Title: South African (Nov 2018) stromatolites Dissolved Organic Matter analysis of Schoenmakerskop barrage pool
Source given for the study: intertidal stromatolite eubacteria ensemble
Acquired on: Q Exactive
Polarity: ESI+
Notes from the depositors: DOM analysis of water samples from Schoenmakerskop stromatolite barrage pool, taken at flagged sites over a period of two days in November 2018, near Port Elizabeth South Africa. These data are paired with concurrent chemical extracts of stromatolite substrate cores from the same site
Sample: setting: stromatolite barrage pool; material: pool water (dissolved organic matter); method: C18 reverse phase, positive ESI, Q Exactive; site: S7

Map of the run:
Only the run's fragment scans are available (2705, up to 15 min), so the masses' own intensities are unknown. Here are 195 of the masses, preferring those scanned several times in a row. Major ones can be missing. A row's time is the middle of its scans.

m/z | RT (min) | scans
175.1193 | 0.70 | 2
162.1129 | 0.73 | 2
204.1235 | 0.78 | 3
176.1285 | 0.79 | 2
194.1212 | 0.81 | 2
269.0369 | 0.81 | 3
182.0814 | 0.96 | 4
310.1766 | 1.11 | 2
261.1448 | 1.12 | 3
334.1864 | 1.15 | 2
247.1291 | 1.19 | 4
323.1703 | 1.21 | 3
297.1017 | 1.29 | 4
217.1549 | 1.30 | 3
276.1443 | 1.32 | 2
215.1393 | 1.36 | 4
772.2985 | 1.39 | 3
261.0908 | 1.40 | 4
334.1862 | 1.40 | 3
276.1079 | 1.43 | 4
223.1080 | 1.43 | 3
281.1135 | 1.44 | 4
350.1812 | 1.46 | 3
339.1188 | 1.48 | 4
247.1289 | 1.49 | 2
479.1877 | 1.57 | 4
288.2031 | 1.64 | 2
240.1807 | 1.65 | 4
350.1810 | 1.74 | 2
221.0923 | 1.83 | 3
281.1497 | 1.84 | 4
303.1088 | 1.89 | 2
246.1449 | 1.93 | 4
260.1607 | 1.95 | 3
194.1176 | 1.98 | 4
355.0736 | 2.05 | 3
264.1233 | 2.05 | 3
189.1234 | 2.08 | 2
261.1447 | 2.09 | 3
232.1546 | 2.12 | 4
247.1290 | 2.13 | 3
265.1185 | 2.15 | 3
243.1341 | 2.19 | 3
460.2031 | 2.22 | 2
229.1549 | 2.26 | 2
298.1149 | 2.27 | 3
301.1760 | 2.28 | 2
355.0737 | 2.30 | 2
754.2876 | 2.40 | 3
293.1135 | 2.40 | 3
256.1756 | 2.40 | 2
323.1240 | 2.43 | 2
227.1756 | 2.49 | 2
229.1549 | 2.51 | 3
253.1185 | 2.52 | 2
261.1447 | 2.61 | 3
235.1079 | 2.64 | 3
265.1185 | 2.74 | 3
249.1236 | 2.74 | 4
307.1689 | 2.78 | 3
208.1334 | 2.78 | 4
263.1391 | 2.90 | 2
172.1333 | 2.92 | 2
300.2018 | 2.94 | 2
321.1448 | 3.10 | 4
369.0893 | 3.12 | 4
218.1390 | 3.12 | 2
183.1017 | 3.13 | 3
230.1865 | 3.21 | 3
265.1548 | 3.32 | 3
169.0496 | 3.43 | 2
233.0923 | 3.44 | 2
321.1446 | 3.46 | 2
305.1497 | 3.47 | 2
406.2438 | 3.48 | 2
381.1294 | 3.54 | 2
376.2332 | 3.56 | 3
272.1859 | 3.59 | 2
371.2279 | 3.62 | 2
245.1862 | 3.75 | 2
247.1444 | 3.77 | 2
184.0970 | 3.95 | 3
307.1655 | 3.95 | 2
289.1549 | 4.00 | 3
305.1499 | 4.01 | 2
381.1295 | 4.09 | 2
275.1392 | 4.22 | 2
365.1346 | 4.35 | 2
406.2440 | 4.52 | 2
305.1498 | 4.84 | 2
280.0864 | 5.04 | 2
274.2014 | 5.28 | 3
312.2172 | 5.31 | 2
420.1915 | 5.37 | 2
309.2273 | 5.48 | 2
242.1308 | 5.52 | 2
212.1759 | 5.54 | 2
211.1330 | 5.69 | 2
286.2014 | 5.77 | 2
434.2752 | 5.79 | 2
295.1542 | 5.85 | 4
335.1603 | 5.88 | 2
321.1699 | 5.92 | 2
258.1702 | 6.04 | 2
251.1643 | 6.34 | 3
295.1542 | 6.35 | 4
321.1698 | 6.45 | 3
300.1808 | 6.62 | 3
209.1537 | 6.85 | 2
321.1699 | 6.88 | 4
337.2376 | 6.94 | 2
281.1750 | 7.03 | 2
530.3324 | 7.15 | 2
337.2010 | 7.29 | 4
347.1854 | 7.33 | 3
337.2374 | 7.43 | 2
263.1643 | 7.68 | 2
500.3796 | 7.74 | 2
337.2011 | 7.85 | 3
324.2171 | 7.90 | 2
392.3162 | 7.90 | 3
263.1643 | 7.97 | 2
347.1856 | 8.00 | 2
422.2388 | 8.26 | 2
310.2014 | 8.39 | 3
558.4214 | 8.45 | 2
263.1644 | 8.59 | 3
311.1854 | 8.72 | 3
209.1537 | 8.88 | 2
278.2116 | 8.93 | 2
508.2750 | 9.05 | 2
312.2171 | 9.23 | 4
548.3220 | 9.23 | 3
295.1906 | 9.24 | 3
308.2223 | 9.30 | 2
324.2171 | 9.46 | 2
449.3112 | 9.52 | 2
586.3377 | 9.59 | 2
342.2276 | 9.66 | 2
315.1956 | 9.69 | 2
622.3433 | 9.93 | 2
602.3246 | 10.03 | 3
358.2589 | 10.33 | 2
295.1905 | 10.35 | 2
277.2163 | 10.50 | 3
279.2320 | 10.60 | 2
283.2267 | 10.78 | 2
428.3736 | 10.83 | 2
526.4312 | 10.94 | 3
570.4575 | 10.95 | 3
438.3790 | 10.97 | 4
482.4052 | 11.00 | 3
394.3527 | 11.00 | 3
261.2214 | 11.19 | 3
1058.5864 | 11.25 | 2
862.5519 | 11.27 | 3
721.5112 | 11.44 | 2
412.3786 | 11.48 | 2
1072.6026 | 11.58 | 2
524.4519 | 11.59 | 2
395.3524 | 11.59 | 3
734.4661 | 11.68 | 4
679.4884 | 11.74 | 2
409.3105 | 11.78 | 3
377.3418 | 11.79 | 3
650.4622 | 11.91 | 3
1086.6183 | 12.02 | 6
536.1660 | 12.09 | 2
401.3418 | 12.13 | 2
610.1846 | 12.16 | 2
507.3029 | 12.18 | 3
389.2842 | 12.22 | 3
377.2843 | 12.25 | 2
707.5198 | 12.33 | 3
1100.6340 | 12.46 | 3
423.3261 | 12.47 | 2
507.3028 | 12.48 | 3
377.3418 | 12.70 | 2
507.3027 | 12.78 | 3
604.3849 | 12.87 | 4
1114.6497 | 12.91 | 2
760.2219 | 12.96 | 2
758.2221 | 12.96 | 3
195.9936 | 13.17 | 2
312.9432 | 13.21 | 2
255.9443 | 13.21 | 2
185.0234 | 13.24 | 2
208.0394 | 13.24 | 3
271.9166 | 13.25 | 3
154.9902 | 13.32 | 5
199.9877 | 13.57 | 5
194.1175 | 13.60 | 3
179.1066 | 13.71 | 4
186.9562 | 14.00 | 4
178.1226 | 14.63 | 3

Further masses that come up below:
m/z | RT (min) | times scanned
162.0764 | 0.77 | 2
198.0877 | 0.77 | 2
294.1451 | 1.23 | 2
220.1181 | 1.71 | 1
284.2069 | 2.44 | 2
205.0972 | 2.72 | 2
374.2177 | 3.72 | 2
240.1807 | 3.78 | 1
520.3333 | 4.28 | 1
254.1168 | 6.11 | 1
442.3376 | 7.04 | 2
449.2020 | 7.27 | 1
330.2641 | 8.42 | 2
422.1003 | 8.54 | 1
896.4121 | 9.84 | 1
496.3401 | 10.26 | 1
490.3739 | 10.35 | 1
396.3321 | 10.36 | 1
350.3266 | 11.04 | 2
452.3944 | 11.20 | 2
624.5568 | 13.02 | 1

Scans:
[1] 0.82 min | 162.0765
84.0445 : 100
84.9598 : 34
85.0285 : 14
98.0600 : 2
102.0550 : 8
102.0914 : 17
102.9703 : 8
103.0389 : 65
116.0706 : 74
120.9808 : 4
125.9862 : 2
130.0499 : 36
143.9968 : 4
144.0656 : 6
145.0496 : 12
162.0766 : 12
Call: Formula C6H11NO4, ion [M+H]+. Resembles Glutamic acid gamma methyl ester (COC(=O)CCC(N)C(=O)O) but not peak for peak; possibly an isomer.
Assigned peaks: m/z 162.0766 C6H12NO4+ (precursor) | m/z 145.0496 C6H9O4+ loss of NH3 | m/z 144.0656 C6H10NO3+ loss of H2O | m/z 130.0499 C5H8NO3+ loss of CH4O | m/z 116.0706 C5H10NO2+ loss of CH2O2 | m/z 103.0389 C4H7O3+ loss of C2H5NO | m/z 102.0550 C4H8NO2+ loss of C2H4O2 | m/z 98.0600 C5H8NO+ loss of CH2O2 + H2O | m/z 85.0285 C4H5O2+ loss of C2H7NO2 | m/z 84.0445 C4H6NO+ loss of C2H6O3

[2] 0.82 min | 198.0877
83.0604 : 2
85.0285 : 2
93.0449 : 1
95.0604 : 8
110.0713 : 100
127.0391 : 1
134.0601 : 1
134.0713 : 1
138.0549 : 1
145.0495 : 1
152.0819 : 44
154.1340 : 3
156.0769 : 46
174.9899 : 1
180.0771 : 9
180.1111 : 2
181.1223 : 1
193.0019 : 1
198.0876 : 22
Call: Level 2: N-Acetylhistidine | C8H11N3O3 | [M+H]+ | C(Cc1cnc[nH]1)(NC(C)=O)C(=O)O. Class: Carboxylic acids and derivatives.
Assigned peaks: m/z 198.0876 C8H12N3O3+ (precursor) | m/z 180.0771 C8H10N3O2+ loss of H2O | m/z 156.0769 C6H10N3O2+ loss of C2H2O | m/z 152.0819 C7H10N3O+ loss of CH2O2 | m/z 134.0713 C7H8N3+ loss of CH2O2 + H2O | m/z 110.0713 C5H8N3+ histidine immonium | m/z 95.0604 C5H7N2+

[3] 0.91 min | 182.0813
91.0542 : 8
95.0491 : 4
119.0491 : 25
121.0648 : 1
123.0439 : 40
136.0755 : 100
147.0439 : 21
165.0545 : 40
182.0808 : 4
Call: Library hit: Tyrosine; C9H11NO3; [M+H]+; NC(Cc1ccc(O)cc1)C(=O)O. Belongs to Organic acids and derivatives > Carboxylic acids and derivatives.
Assigned peaks: m/z 182.0808 C9H12NO3+ (precursor) | m/z 165.0545 C9H9O3+ loss of NH3 | m/z 147.0439 C9H7O2+ loss of H2O + NH3 | m/z 136.0755 C8H10NO+ loss of CH2O2 | m/z 123.0439 C7H7O2+ loss of C2H5NO | m/z 121.0648 C8H9O+ loss of CH3NO2 | m/z 119.0491 C8H7O+ loss of CH5NO2 | m/z 95.0491 C6H7O+ loss of C3H5NO2 | m/z 91.0542 C7H7+ loss of C2H5NO3

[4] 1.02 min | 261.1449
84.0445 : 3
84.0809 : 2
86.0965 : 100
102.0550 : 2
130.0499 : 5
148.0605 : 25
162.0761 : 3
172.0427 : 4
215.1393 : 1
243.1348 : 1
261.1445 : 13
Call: [M+H]+ of Leu-Glu (C11H20N2O5); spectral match. CC(C)CC(N)C(=O)NC(CCC(=O)O)C(=O)O Could also be Isoleucylglutamate (CCC(C)C(N)C(=O)NC(CCC(=O)O)C(=O)O). Class: Carboxylic acids and derivatives.
Assigned peaks: m/z 261.1445 C11H21N2O5+ (precursor) | m/z 243.1348 C11H19N2O4+ loss of H2O | m/z 215.1393 C10H19N2O3+ loss of CH2O2 | m/z 162.0761 C6H12NO4+ loss of C5H9NO | m/z 148.0605 C5H10NO4+ | m/z 130.0499 C5H8NO3+ | m/z 102.0550 C4H8NO2+ | m/z 86.0965 C5H12N+ | m/z 84.0809 C5H10N+ | m/z 84.0445 C4H6NO+

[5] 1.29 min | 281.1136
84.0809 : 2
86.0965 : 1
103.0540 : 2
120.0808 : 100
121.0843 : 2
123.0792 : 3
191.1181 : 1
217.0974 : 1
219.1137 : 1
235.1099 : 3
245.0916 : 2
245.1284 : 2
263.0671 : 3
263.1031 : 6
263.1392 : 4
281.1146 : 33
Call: [M+H]+ of C13H16N2O5; probably H-phe-asp-oh, NC(Cc1ccccc1)C(=O)NC(CC(=O)O)C(=O)O or a near isomer. Class: Carboxylic acids and derivatives.
Assigned peaks: m/z 281.1146 C13H17N2O5+ (precursor) | m/z 263.1031 C13H15N2O4+ loss of H2O | m/z 120.0808 C8H10N+

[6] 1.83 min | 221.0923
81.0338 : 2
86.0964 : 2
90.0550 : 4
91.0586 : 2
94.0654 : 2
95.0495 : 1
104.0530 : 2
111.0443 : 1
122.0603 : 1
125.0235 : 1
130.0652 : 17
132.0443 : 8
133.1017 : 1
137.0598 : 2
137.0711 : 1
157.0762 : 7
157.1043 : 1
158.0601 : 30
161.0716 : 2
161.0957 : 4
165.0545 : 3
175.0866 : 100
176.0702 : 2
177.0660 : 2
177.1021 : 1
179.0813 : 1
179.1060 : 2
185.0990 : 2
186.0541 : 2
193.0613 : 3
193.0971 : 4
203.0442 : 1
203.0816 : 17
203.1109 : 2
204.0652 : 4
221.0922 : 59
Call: Tentatively Oxindolylalanine, NC(CC1C(=O)Nc2ccccc21)C(=O)O (C11H12N2O3, [M+H]+).
Assigned peaks: m/z 221.0922 C11H13N2O3+ (precursor) | m/z 203.0816 C11H11N2O2+ loss of H2O | m/z 175.0866 C10H11N2O+ loss of CH2O2 | m/z 158.0601 C10H8NO+ loss of CH5NO2 | m/z 157.0762 C10H9N2+ loss of CH2O2 + H2O | m/z 132.0443 C8H6NO+ loss of C3H7NO2 | m/z 130.0652 C9H8N+ loss of C2H5NO3
Possible structures for C11H12N2O3 [M+H]+ (probability): Oxindolylalanine, NC(CC1C(=O)Nc2ccccc21)C(=O)O (0.62) | O=C(O)C1CC2c3ccccc3NOC2N1 (0.04) | 2-(3-amino-2-oxo-3,4-dihydro-1H-quinolin-4-yl)acetic acid, NC1C(=O)Nc2ccccc2C1CC(=O)O (0.04) | O=C(O)C1CC2(O)c3ccccc3NC2N1 (0.03) | something else (0.27)

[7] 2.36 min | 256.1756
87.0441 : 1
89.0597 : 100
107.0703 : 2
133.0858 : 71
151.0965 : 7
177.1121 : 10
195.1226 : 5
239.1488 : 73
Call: C10H22O6, seen as [M+NH4]+; assigned to pentaethylene glycol, OCCOCCOCCOCCOCCO. Class: Organooxygen compounds.
Assigned peaks: m/z 239.1488 C10H23O6+ loss of NH3 | m/z 195.1226 C8H19O5+ (*OCCOCCOCCOCCO) | m/z 177.1121 C8H17O4+ (*CCOCCOCCOCCO) | m/z 151.0965 C6H15O4+ (*OCCOCCOCCO) | m/z 89.0597 C4H9O2+ (*CCOCCO)
Possible structures for C10H22O6 [M+NH4]+ (probability): pentaethylene glycol, OCCOCCOCCOCCOCCO (0.91) | something else (0.09)

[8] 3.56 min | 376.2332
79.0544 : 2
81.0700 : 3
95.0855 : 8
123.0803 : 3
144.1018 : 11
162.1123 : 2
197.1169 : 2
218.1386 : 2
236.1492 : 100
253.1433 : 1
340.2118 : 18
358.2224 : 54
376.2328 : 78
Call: Tentatively the lipid LDGTS 8:1;O (C18H33NO7, [M+H]+).
Assigned peaks: m/z 376.2328 C18H34NO7+ (precursor) | m/z 358.2224 C18H32NO6+ loss of H2O | m/z 340.2118 C18H30NO5+ loss of 2 H2O | m/z 236.1492 C10H22NO5+ | m/z 144.1018 C7H14NO2+ | m/z 95.0855 C7H11+

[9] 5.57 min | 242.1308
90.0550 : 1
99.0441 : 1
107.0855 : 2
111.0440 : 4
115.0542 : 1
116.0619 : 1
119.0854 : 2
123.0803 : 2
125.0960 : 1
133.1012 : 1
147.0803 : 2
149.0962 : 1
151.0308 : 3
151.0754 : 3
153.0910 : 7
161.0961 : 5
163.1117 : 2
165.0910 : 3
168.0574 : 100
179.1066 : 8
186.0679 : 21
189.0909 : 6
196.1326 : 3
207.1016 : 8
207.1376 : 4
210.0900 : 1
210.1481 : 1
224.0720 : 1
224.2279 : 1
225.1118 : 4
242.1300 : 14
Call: [M+H]+ of C13H20ClNO: threo-Dihydrobupropion, CC(NC(C)(C)C)C(O)c1cccc(Cl)c1, or an isomer much like it.
Assigned peaks: m/z 242.1300 C13H21ClNO+ (precursor) | m/z 186.0679 C9H13ClNO+ loss of C4H8 | m/z 168.0574 C9H11ClN+ loss of C4H10O
Possible structures for C13H20ClNO [M+H]+ (probability): threo-Dihydrobupropion, CC(NC(C)(C)C)C(O)c1cccc(Cl)c1 (0.50) | 2-(tert-butylamino)-1-(4-chlorophenyl)propan-1-ol, CC(NC(C)(C)C)C(O)c1ccc(Cl)cc1 (0.05) | something else (0.45)

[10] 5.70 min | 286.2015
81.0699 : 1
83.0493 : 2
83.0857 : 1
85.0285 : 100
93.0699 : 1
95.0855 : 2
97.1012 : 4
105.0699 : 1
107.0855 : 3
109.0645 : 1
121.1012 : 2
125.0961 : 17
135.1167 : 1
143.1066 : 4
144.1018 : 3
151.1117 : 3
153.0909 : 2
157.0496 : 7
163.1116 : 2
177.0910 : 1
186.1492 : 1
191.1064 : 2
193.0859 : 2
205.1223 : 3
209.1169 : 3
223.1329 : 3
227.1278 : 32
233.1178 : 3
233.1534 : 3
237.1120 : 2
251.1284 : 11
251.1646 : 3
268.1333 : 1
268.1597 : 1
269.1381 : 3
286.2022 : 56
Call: Lipid: CAR 8:1 (C15H27NO4, [M+H]+).
Assigned peaks: m/z 286.2022 C15H28NO4+ (precursor) | m/z 227.1278 C12H19O4+ loss of C3H9N | m/z 157.0496 C7H9O4+ | m/z 143.1066 C8H15O2+ | m/z 125.0961 C8H13O+ | m/z 97.1012 C7H13+ | m/z 85.0285 C4H5O2+

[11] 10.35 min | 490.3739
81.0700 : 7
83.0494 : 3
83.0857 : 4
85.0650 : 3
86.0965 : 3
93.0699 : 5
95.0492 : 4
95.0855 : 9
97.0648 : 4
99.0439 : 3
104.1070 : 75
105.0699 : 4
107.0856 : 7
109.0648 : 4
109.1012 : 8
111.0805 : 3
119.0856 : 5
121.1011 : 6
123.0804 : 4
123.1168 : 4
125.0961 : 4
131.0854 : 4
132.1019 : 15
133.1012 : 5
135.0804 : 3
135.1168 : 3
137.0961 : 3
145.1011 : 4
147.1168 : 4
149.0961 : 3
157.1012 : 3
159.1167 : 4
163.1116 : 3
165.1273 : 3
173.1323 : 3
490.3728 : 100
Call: Tentatively LDGCC 16:0, CCCCCCCCCCCCCCCC(=O)OCC(O)COC(OCC[N+](C)(C)C)C(=O)[O-] or a related isomer (C26H51NO7, [M+H]+).
Assigned peaks: m/z 490.3728 C26H52NO7+ (precursor) | m/z 173.1323 C13H17+ | m/z 159.1167 C12H15+ | m/z 157.1012 C12H13+ | m/z 149.0961 C10H13O+ | m/z 147.1168 C11H15+ | m/z 135.1168 C10H15+ | m/z 135.0804 C9H11O+ | m/z 132.1019 C6H14NO2+ | m/z 131.0854 C10H11+ | m/z 125.0961 C8H13O+ | m/z 123.1168 C9H15+ | m/z 119.0856 C9H11+ | m/z 109.1012 C8H13+ | m/z 109.0648 C7H9O+ | m/z 107.0856 C8H11+ | m/z 105.0699 C8H9+ | m/z 104.1070 C5H14NO+ | m/z 97.0648 C6H9O+ | m/z 95.0855 C7H11+ | m/z 95.0492 C6H7O+ | m/z 93.0699 C7H9+ | m/z 86.0965 C5H12N+ | m/z 85.0650 C5H9O+ | m/z 83.0857 C6H11+ | m/z 81.0700 C6H9+

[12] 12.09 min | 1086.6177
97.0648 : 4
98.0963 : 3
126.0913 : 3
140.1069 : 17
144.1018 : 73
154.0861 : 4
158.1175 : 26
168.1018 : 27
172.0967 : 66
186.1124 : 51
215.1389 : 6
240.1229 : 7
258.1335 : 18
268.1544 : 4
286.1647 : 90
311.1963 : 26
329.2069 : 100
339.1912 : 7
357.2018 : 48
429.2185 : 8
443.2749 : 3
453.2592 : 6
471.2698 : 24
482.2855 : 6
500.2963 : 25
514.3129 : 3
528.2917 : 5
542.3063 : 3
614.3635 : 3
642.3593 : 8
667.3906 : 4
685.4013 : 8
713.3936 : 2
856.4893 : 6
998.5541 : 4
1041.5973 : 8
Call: Tentatively CCC1NC(=O)C(C)OC(=O)C(C(C)C)NC(=O)C(C(C)C)OC(=O)C(C(C)C)NC(=O)C(C)OC(=O)C(C(C)C)NC(=O)C(C(C)C)OC(=O)C(C(C)C)NC(=O)C(C)OC(=O)C(C)NC(=O)C(C(C)C)OC1=O or a related isomer (C51H84N6O18, [M+NH4]+). Class: Peptidomimetics.
Assigned peaks: m/z 1041.5973 C50H85N6O17+ loss of CH3NO | m/z 357.2018 C17H29N2O6+ | m/z 339.1912 C17H27N2O5+ | m/z 329.2069 C16H29N2O5+ | m/z 311.1963 C16H27N2O4+ | m/z 286.1647 C14H24NO5+ | m/z 268.1544 C14H22NO4+ | m/z 258.1335 C12H20NO5+ | m/z 240.1229 C12H18NO4+ | m/z 215.1389 C10H19N2O3+ | m/z 186.1124 C9H16NO3+ | m/z 172.0967 C8H14NO3+ | m/z 168.1018 C9H14NO2+ | m/z 158.1175 C8H16NO2+ | m/z 154.0861 C8H12NO2+ | m/z 144.1018 C7H14NO2+ | m/z 140.1069 C8H14NO+

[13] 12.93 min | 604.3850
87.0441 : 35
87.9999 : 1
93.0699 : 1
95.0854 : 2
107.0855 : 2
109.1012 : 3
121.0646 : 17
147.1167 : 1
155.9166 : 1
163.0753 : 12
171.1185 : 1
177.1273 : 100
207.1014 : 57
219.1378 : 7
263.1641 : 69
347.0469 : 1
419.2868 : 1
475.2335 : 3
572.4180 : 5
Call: Likely Cc1cc(CCC(=O)OCCOCCOCCOC(=O)CCc2cc(C)c(O)c(C(C)(C)C)c2)cc(C(C)(C)C)c1O (C34H50O8, [M+NH4]+). Class: Benzene and substituted derivatives.
Assigned peaks: m/z 263.1641 C16H23O3+ (*CCOC(=O)CCc1cc(C)c(O)c(C(C)(C)C)c1) | m/z 219.1378 C14H19O2+ (*C(=O)CCc1cc(C)c(O)c(C(C)(C)C)c1) | m/z 207.1014 C12H15O3+ | m/z 177.1273 C12H17O+ (*Cc1cc(C)c(O)c(C(C)(C)C)c1) | m/z 163.0753 C10H11O2+ | m/z 121.0646 C8H9O+ | m/z 87.0441 C4H7O2+
Possible structures for C34H50O8 [M+NH4]+ (probability): Cc1cc(CCC(=O)OCCOCCOCCOC(=O)CCc2cc(C)c(O)c(C(C)(C)C)c2)cc(C(C)(C)C)c1O (0.84) | something else (0.16)

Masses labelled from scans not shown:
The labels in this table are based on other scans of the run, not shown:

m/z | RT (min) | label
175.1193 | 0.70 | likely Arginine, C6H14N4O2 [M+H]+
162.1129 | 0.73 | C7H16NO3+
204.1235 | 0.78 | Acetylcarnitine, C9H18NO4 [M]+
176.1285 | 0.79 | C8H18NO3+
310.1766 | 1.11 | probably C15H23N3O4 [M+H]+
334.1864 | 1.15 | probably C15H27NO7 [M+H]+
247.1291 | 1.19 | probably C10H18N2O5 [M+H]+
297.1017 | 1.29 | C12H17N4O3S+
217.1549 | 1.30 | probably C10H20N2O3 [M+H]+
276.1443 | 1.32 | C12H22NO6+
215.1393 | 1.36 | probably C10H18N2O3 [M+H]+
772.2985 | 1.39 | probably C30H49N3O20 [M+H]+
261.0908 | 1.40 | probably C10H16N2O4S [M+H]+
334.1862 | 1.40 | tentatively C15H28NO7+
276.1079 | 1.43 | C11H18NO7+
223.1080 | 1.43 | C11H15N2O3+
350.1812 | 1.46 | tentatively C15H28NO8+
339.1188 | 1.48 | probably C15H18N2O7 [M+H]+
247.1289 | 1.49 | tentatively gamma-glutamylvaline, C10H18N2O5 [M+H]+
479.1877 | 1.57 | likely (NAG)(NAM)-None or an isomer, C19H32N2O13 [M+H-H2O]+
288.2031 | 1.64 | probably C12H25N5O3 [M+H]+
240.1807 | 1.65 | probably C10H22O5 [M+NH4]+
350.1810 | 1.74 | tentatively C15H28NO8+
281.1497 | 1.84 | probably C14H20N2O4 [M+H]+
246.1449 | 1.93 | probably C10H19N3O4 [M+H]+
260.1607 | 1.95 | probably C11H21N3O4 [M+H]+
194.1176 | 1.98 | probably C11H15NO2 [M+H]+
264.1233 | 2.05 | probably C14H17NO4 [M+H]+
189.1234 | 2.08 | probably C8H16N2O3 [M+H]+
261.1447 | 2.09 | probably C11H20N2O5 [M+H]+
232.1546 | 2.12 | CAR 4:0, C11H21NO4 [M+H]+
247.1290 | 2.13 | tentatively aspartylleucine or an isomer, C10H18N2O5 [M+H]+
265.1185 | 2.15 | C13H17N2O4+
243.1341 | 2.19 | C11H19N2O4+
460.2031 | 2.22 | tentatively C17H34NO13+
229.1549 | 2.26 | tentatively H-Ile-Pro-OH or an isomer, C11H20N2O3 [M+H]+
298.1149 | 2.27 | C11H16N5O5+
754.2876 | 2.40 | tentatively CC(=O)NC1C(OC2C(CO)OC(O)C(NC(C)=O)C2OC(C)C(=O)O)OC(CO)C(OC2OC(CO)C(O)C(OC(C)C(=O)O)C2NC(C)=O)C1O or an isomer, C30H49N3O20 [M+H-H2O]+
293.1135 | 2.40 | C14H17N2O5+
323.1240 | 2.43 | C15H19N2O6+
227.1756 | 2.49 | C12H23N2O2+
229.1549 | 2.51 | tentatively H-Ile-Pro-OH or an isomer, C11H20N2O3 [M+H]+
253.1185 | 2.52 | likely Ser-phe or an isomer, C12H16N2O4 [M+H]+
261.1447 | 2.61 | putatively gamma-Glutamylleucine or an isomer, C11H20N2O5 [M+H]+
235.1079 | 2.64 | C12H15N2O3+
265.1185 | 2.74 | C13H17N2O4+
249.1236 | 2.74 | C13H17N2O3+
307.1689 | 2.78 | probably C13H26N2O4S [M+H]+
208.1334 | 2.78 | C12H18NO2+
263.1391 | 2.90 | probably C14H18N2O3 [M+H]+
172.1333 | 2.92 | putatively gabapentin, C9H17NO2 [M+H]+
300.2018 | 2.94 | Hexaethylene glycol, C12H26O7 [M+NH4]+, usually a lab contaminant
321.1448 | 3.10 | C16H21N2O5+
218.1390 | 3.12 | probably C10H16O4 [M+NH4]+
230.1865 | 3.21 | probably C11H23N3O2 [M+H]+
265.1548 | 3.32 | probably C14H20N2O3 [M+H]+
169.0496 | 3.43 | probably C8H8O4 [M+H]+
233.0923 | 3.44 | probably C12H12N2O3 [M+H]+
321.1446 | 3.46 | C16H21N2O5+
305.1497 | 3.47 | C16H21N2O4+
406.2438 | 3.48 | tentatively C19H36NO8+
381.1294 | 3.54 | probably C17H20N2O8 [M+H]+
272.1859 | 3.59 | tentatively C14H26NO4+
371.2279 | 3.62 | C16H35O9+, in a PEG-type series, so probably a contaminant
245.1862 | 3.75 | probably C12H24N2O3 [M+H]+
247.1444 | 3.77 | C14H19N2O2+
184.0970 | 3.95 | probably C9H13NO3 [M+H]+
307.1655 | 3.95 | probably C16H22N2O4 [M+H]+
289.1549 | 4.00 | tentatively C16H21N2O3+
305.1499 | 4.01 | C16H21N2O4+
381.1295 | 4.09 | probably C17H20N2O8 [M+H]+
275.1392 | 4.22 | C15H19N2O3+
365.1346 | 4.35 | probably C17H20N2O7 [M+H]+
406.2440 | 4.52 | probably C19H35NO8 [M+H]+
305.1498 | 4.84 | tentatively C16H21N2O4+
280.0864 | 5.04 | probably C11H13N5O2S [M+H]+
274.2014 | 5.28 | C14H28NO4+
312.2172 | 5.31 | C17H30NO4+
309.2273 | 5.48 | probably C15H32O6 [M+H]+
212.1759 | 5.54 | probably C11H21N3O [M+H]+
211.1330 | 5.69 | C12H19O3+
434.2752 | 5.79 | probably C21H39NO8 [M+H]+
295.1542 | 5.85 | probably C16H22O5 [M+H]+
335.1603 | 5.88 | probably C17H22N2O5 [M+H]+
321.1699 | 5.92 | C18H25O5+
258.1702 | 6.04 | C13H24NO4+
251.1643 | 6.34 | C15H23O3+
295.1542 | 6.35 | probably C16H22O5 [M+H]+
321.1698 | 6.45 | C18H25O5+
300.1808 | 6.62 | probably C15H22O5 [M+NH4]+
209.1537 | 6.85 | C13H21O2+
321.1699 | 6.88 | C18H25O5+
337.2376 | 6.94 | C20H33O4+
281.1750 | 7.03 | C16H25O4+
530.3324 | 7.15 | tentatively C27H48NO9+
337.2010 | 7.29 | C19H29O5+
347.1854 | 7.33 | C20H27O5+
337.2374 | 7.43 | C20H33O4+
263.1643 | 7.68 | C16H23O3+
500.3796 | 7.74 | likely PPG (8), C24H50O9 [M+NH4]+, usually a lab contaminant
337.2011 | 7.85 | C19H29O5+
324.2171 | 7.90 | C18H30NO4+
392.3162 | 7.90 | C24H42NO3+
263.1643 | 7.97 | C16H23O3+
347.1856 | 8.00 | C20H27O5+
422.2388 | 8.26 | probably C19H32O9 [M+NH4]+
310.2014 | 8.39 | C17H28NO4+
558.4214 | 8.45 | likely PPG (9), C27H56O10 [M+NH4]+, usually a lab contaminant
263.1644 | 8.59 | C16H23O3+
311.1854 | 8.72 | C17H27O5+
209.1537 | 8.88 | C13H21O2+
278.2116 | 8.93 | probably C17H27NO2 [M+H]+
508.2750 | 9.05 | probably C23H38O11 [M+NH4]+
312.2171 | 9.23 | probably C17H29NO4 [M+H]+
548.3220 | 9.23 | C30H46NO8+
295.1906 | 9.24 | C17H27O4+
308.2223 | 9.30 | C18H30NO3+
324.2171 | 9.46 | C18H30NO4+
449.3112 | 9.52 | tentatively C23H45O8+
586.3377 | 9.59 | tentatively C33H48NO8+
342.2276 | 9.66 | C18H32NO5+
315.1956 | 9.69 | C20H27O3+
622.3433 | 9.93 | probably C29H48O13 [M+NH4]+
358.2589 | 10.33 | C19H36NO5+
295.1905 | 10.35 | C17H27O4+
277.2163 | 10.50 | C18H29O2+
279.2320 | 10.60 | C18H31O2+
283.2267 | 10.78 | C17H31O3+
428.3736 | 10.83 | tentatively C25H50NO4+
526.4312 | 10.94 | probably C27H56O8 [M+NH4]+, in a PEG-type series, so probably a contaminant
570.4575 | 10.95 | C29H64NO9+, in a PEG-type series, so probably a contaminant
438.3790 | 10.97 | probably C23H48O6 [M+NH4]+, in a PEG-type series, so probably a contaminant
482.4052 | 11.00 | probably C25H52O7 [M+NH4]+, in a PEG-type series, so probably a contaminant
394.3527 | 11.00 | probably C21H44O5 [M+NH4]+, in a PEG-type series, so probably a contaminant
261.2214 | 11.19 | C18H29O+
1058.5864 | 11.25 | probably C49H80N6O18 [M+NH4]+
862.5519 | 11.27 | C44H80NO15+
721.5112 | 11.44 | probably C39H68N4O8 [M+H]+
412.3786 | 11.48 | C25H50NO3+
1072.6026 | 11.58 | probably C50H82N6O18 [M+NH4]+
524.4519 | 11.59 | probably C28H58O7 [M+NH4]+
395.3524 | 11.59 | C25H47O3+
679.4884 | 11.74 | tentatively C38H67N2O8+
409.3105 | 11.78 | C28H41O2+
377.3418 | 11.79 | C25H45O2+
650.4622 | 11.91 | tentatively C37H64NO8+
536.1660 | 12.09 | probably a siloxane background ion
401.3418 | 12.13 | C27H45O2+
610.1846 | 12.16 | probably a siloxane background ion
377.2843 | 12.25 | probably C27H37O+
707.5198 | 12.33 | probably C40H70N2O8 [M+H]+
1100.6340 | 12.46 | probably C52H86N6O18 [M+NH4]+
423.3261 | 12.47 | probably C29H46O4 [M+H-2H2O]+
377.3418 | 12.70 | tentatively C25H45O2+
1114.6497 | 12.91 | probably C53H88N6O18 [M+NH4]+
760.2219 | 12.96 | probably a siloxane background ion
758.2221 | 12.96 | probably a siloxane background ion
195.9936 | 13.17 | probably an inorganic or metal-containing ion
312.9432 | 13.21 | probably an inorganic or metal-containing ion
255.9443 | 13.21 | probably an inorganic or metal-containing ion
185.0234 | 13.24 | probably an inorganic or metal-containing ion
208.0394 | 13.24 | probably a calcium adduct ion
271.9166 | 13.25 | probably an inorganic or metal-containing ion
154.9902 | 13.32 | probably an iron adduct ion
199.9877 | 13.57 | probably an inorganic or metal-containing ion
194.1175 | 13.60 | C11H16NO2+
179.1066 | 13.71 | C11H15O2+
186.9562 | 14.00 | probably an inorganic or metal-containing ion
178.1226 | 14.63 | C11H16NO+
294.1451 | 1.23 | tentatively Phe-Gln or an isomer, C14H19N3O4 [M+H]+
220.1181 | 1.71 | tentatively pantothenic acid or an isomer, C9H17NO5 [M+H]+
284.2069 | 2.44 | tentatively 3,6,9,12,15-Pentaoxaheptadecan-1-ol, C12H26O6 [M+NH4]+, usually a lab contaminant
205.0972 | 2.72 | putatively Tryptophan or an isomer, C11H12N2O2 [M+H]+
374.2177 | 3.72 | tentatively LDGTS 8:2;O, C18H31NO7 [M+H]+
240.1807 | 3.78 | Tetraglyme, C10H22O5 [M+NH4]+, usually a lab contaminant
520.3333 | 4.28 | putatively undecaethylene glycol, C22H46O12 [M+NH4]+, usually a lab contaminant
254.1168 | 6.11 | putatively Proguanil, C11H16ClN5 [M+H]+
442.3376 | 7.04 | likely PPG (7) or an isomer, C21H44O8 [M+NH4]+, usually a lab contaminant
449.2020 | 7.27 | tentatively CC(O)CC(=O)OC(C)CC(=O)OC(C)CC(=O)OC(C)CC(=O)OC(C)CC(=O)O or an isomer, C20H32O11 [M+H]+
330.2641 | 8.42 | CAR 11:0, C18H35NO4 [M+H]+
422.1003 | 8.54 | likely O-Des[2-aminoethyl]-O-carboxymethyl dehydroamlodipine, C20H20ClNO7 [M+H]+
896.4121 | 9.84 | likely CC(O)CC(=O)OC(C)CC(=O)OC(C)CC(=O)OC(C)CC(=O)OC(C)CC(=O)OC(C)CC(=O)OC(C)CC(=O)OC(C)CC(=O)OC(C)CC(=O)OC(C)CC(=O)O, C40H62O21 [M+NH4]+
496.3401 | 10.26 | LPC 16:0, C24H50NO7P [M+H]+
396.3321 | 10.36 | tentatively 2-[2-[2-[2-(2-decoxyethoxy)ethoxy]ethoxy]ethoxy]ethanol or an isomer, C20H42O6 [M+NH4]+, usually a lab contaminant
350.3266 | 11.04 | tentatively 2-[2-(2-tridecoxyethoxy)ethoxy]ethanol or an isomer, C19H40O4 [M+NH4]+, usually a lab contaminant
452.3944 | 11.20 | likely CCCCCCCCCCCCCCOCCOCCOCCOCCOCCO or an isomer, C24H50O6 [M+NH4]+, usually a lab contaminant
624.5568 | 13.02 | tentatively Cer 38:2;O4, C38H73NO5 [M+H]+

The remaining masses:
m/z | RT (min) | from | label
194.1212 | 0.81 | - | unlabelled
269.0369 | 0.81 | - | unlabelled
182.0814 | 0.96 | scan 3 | putatively Tyrosine, C9H11NO3 [M+H]+
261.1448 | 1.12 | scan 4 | putatively Leu-Glu or an isomer, C11H20N2O5 [M+H]+
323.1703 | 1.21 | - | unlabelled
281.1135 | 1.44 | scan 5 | likely H-phe-asp-oh or an isomer, C13H16N2O5 [M+H]+
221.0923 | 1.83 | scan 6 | tentatively Oxindolylalanine, C11H12N2O3 [M+H]+
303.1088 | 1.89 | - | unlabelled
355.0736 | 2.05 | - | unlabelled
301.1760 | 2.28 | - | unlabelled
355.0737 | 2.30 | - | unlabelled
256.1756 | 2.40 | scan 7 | pentaethylene glycol, C10H22O6 [M+NH4]+, usually a lab contaminant
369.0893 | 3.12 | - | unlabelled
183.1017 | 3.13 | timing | probably [M+H-H2O]+ of the molecule that gives 218.1390 (C10H16O4)
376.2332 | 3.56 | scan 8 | tentatively LDGTS 8:1;O, C18H33NO7 [M+H]+
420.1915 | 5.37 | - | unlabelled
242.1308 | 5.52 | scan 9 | threo-Dihydrobupropion or an isomer, C13H20ClNO [M+H]+
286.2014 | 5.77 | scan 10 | CAR 8:1, C15H27NO4 [M+H]+
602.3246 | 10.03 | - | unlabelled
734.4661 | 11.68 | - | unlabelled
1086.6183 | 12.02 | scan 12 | tentatively CCC1NC(=O)C(C)OC(=O)C(C(C)C)NC(=O)C(C(C)C)OC(=O)C(C(C)C)NC(=O)C(C)OC(=O)C(C(C)C)NC(=O)C(C(C)C)OC(=O)C(C(C)C)NC(=O)C(C)OC(=O)C(C)NC(=O)C(C(C)C)OC1=O or an isomer, C51H84N6O18 [M+NH4]+
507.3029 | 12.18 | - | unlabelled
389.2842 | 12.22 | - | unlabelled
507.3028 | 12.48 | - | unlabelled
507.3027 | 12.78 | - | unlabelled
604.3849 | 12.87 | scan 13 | likely Cc1cc(CCC(=O)OCCOCCOCCOC(=O)CCc2cc(C)c(O)c(C(C)(C)C)c2)cc(C(C)(C)C)c1O, C34H50O8 [M+NH4]+, usually a lab contaminant
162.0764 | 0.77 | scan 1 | tentatively Glutamic acid gamma methyl ester or an isomer, C6H11NO4 [M+H]+
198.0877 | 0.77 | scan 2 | putatively N-Acetylhistidine, C8H11N3O3 [M+H]+
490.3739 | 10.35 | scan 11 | tentatively LDGCC 16:0 or an isomer, C26H51NO7 [M+H]+

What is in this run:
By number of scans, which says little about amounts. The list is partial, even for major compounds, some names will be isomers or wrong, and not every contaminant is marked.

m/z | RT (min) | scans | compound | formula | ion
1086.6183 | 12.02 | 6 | tentatively CCC1NC(=O)C(C)OC(=O)C(C(C)C)NC(=O)C(C(C)C)OC(=O)C(C(C)C)NC(=O)C(C)OC(=O)C(C(C)C)NC(=O)C(C(C)C)OC(=O)C(C(C)C)NC(=O)C(C)OC(=O)C(C)NC(=O)C(C(C)C)OC1=O or an isomer | C51H84N6O18 | [M+NH4]+
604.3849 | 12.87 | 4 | likely Cc1cc(CCC(=O)OCCOCCOCCOC(=O)CCc2cc(C)c(O)c(C(C)(C)C)c2)cc(C(C)(C)C)c1O, usually a lab contaminant | C34H50O8 | [M+NH4]+
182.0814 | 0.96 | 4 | putatively Tyrosine | C9H11NO3 | [M+H]+
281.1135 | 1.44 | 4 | likely H-phe-asp-oh or an isomer | C13H16N2O5 | [M+H]+
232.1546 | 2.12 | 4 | CAR 4:0 | C11H21NO4 | [M+H]+
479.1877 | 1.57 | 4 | likely (NAG)(NAM)-None or an isomer | C19H32N2O13 | [M+H-H2O]+
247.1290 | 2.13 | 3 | tentatively aspartylleucine or an isomer | C10H18N2O5 | [M+H]+
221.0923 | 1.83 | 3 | tentatively Oxindolylalanine | C11H12N2O3 | [M+H]+
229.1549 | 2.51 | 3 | tentatively H-Ile-Pro-OH or an isomer | C11H20N2O3 | [M+H]+
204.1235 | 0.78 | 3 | Acetylcarnitine | C9H18NO4 | [M]+
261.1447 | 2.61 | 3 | putatively gamma-Glutamylleucine or an isomer | C11H20N2O5 | [M+H]+
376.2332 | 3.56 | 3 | tentatively LDGTS 8:1;O | C18H33NO7 | [M+H]+
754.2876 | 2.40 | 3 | tentatively CC(=O)NC1C(OC2C(CO)OC(O)C(NC(C)=O)C2OC(C)C(=O)O)OC(CO)C(OC2OC(CO)C(O)C(OC(C)C(=O)O)C2NC(C)=O)C1O or an isomer | C30H49N3O20 | [M+H-H2O]+
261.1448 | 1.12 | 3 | putatively Leu-Glu or an isomer | C11H20N2O5 | [M+H]+
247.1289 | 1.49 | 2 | tentatively gamma-glutamylvaline | C10H18N2O5 | [M+H]+
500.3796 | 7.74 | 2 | likely PPG (8), usually a lab contaminant | C24H50O9 | [M+NH4]+
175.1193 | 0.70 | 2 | likely Arginine | C6H14N4O2 | [M+H]+
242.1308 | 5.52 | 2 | threo-Dihydrobupropion or an isomer | C13H20ClNO | [M+H]+
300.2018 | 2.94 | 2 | Hexaethylene glycol, usually a lab contaminant | C12H26O7 | [M+NH4]+
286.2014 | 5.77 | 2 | CAR 8:1 | C15H27NO4 | [M+H]+
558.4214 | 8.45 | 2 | likely PPG (9), usually a lab contaminant | C27H56O10 | [M+NH4]+
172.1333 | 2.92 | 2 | putatively gabapentin | C9H17NO2 | [M+H]+
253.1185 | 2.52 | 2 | likely Ser-phe or an isomer | C12H16N2O4 | [M+H]+
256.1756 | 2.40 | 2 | pentaethylene glycol, usually a lab contaminant | C10H22O6 | [M+NH4]+
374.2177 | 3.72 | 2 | tentatively LDGTS 8:2;O | C18H31NO7 | [M+H]+
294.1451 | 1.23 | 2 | tentatively Phe-Gln or an isomer | C14H19N3O4 | [M+H]+
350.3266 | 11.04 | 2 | tentatively 2-[2-(2-tridecoxyethoxy)ethoxy]ethanol or an isomer, usually a lab contaminant | C19H40O4 | [M+NH4]+
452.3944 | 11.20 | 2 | likely CCCCCCCCCCCCCCOCCOCCOCCOCCOCCO or an isomer, usually a lab contaminant | C24H50O6 | [M+NH4]+
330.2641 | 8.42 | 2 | CAR 11:0 | C18H35NO4 | [M+H]+
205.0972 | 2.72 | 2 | putatively Tryptophan or an isomer | C11H12N2O2 | [M+H]+
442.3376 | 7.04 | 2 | likely PPG (7) or an isomer, usually a lab contaminant | C21H44O8 | [M+NH4]+
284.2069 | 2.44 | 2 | tentatively 3,6,9,12,15-Pentaoxaheptadecan-1-ol, usually a lab contaminant | C12H26O6 | [M+NH4]+
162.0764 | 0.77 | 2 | tentatively Glutamic acid gamma methyl ester or an isomer | C6H11NO4 | [M+H]+
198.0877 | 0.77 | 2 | putatively N-Acetylhistidine | C8H11N3O3 | [M+H]+
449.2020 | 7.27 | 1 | tentatively CC(O)CC(=O)OC(C)CC(=O)OC(C)CC(=O)OC(C)CC(=O)OC(C)CC(=O)O or an isomer | C20H32O11 | [M+H]+
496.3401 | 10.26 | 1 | LPC 16:0 | C24H50NO7P | [M+H]+
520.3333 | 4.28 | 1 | putatively undecaethylene glycol, usually a lab contaminant | C22H46O12 | [M+NH4]+
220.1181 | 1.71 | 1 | tentatively pantothenic acid or an isomer | C9H17NO5 | [M+H]+
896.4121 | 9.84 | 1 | likely CC(O)CC(=O)OC(C)CC(=O)OC(C)CC(=O)OC(C)CC(=O)OC(C)CC(=O)OC(C)CC(=O)OC(C)CC(=O)OC(C)CC(=O)OC(C)CC(=O)OC(C)CC(=O)O | C40H62O21 | [M+NH4]+
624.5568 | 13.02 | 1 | tentatively Cer 38:2;O4 | C38H73NO5 | [M+H]+
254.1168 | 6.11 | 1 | putatively Proguanil | C11H16ClN5 | [M+H]+
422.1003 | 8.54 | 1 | likely O-Des[2-aminoethyl]-O-carboxymethyl dehydroamlodipine | C20H20ClNO7 | [M+H]+
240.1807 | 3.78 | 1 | Tetraglyme, usually a lab contaminant | C10H22O5 | [M+NH4]+
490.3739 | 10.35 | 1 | tentatively LDGCC 16:0 or an isomer | C26H51NO7 | [M+H]+
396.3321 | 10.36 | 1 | tentatively 2-[2-[2-[2-(2-decoxyethoxy)ethoxy]ethoxy]ethoxy]ethanol or an isomer, usually a lab contaminant | C20H42O6 | [M+NH4]+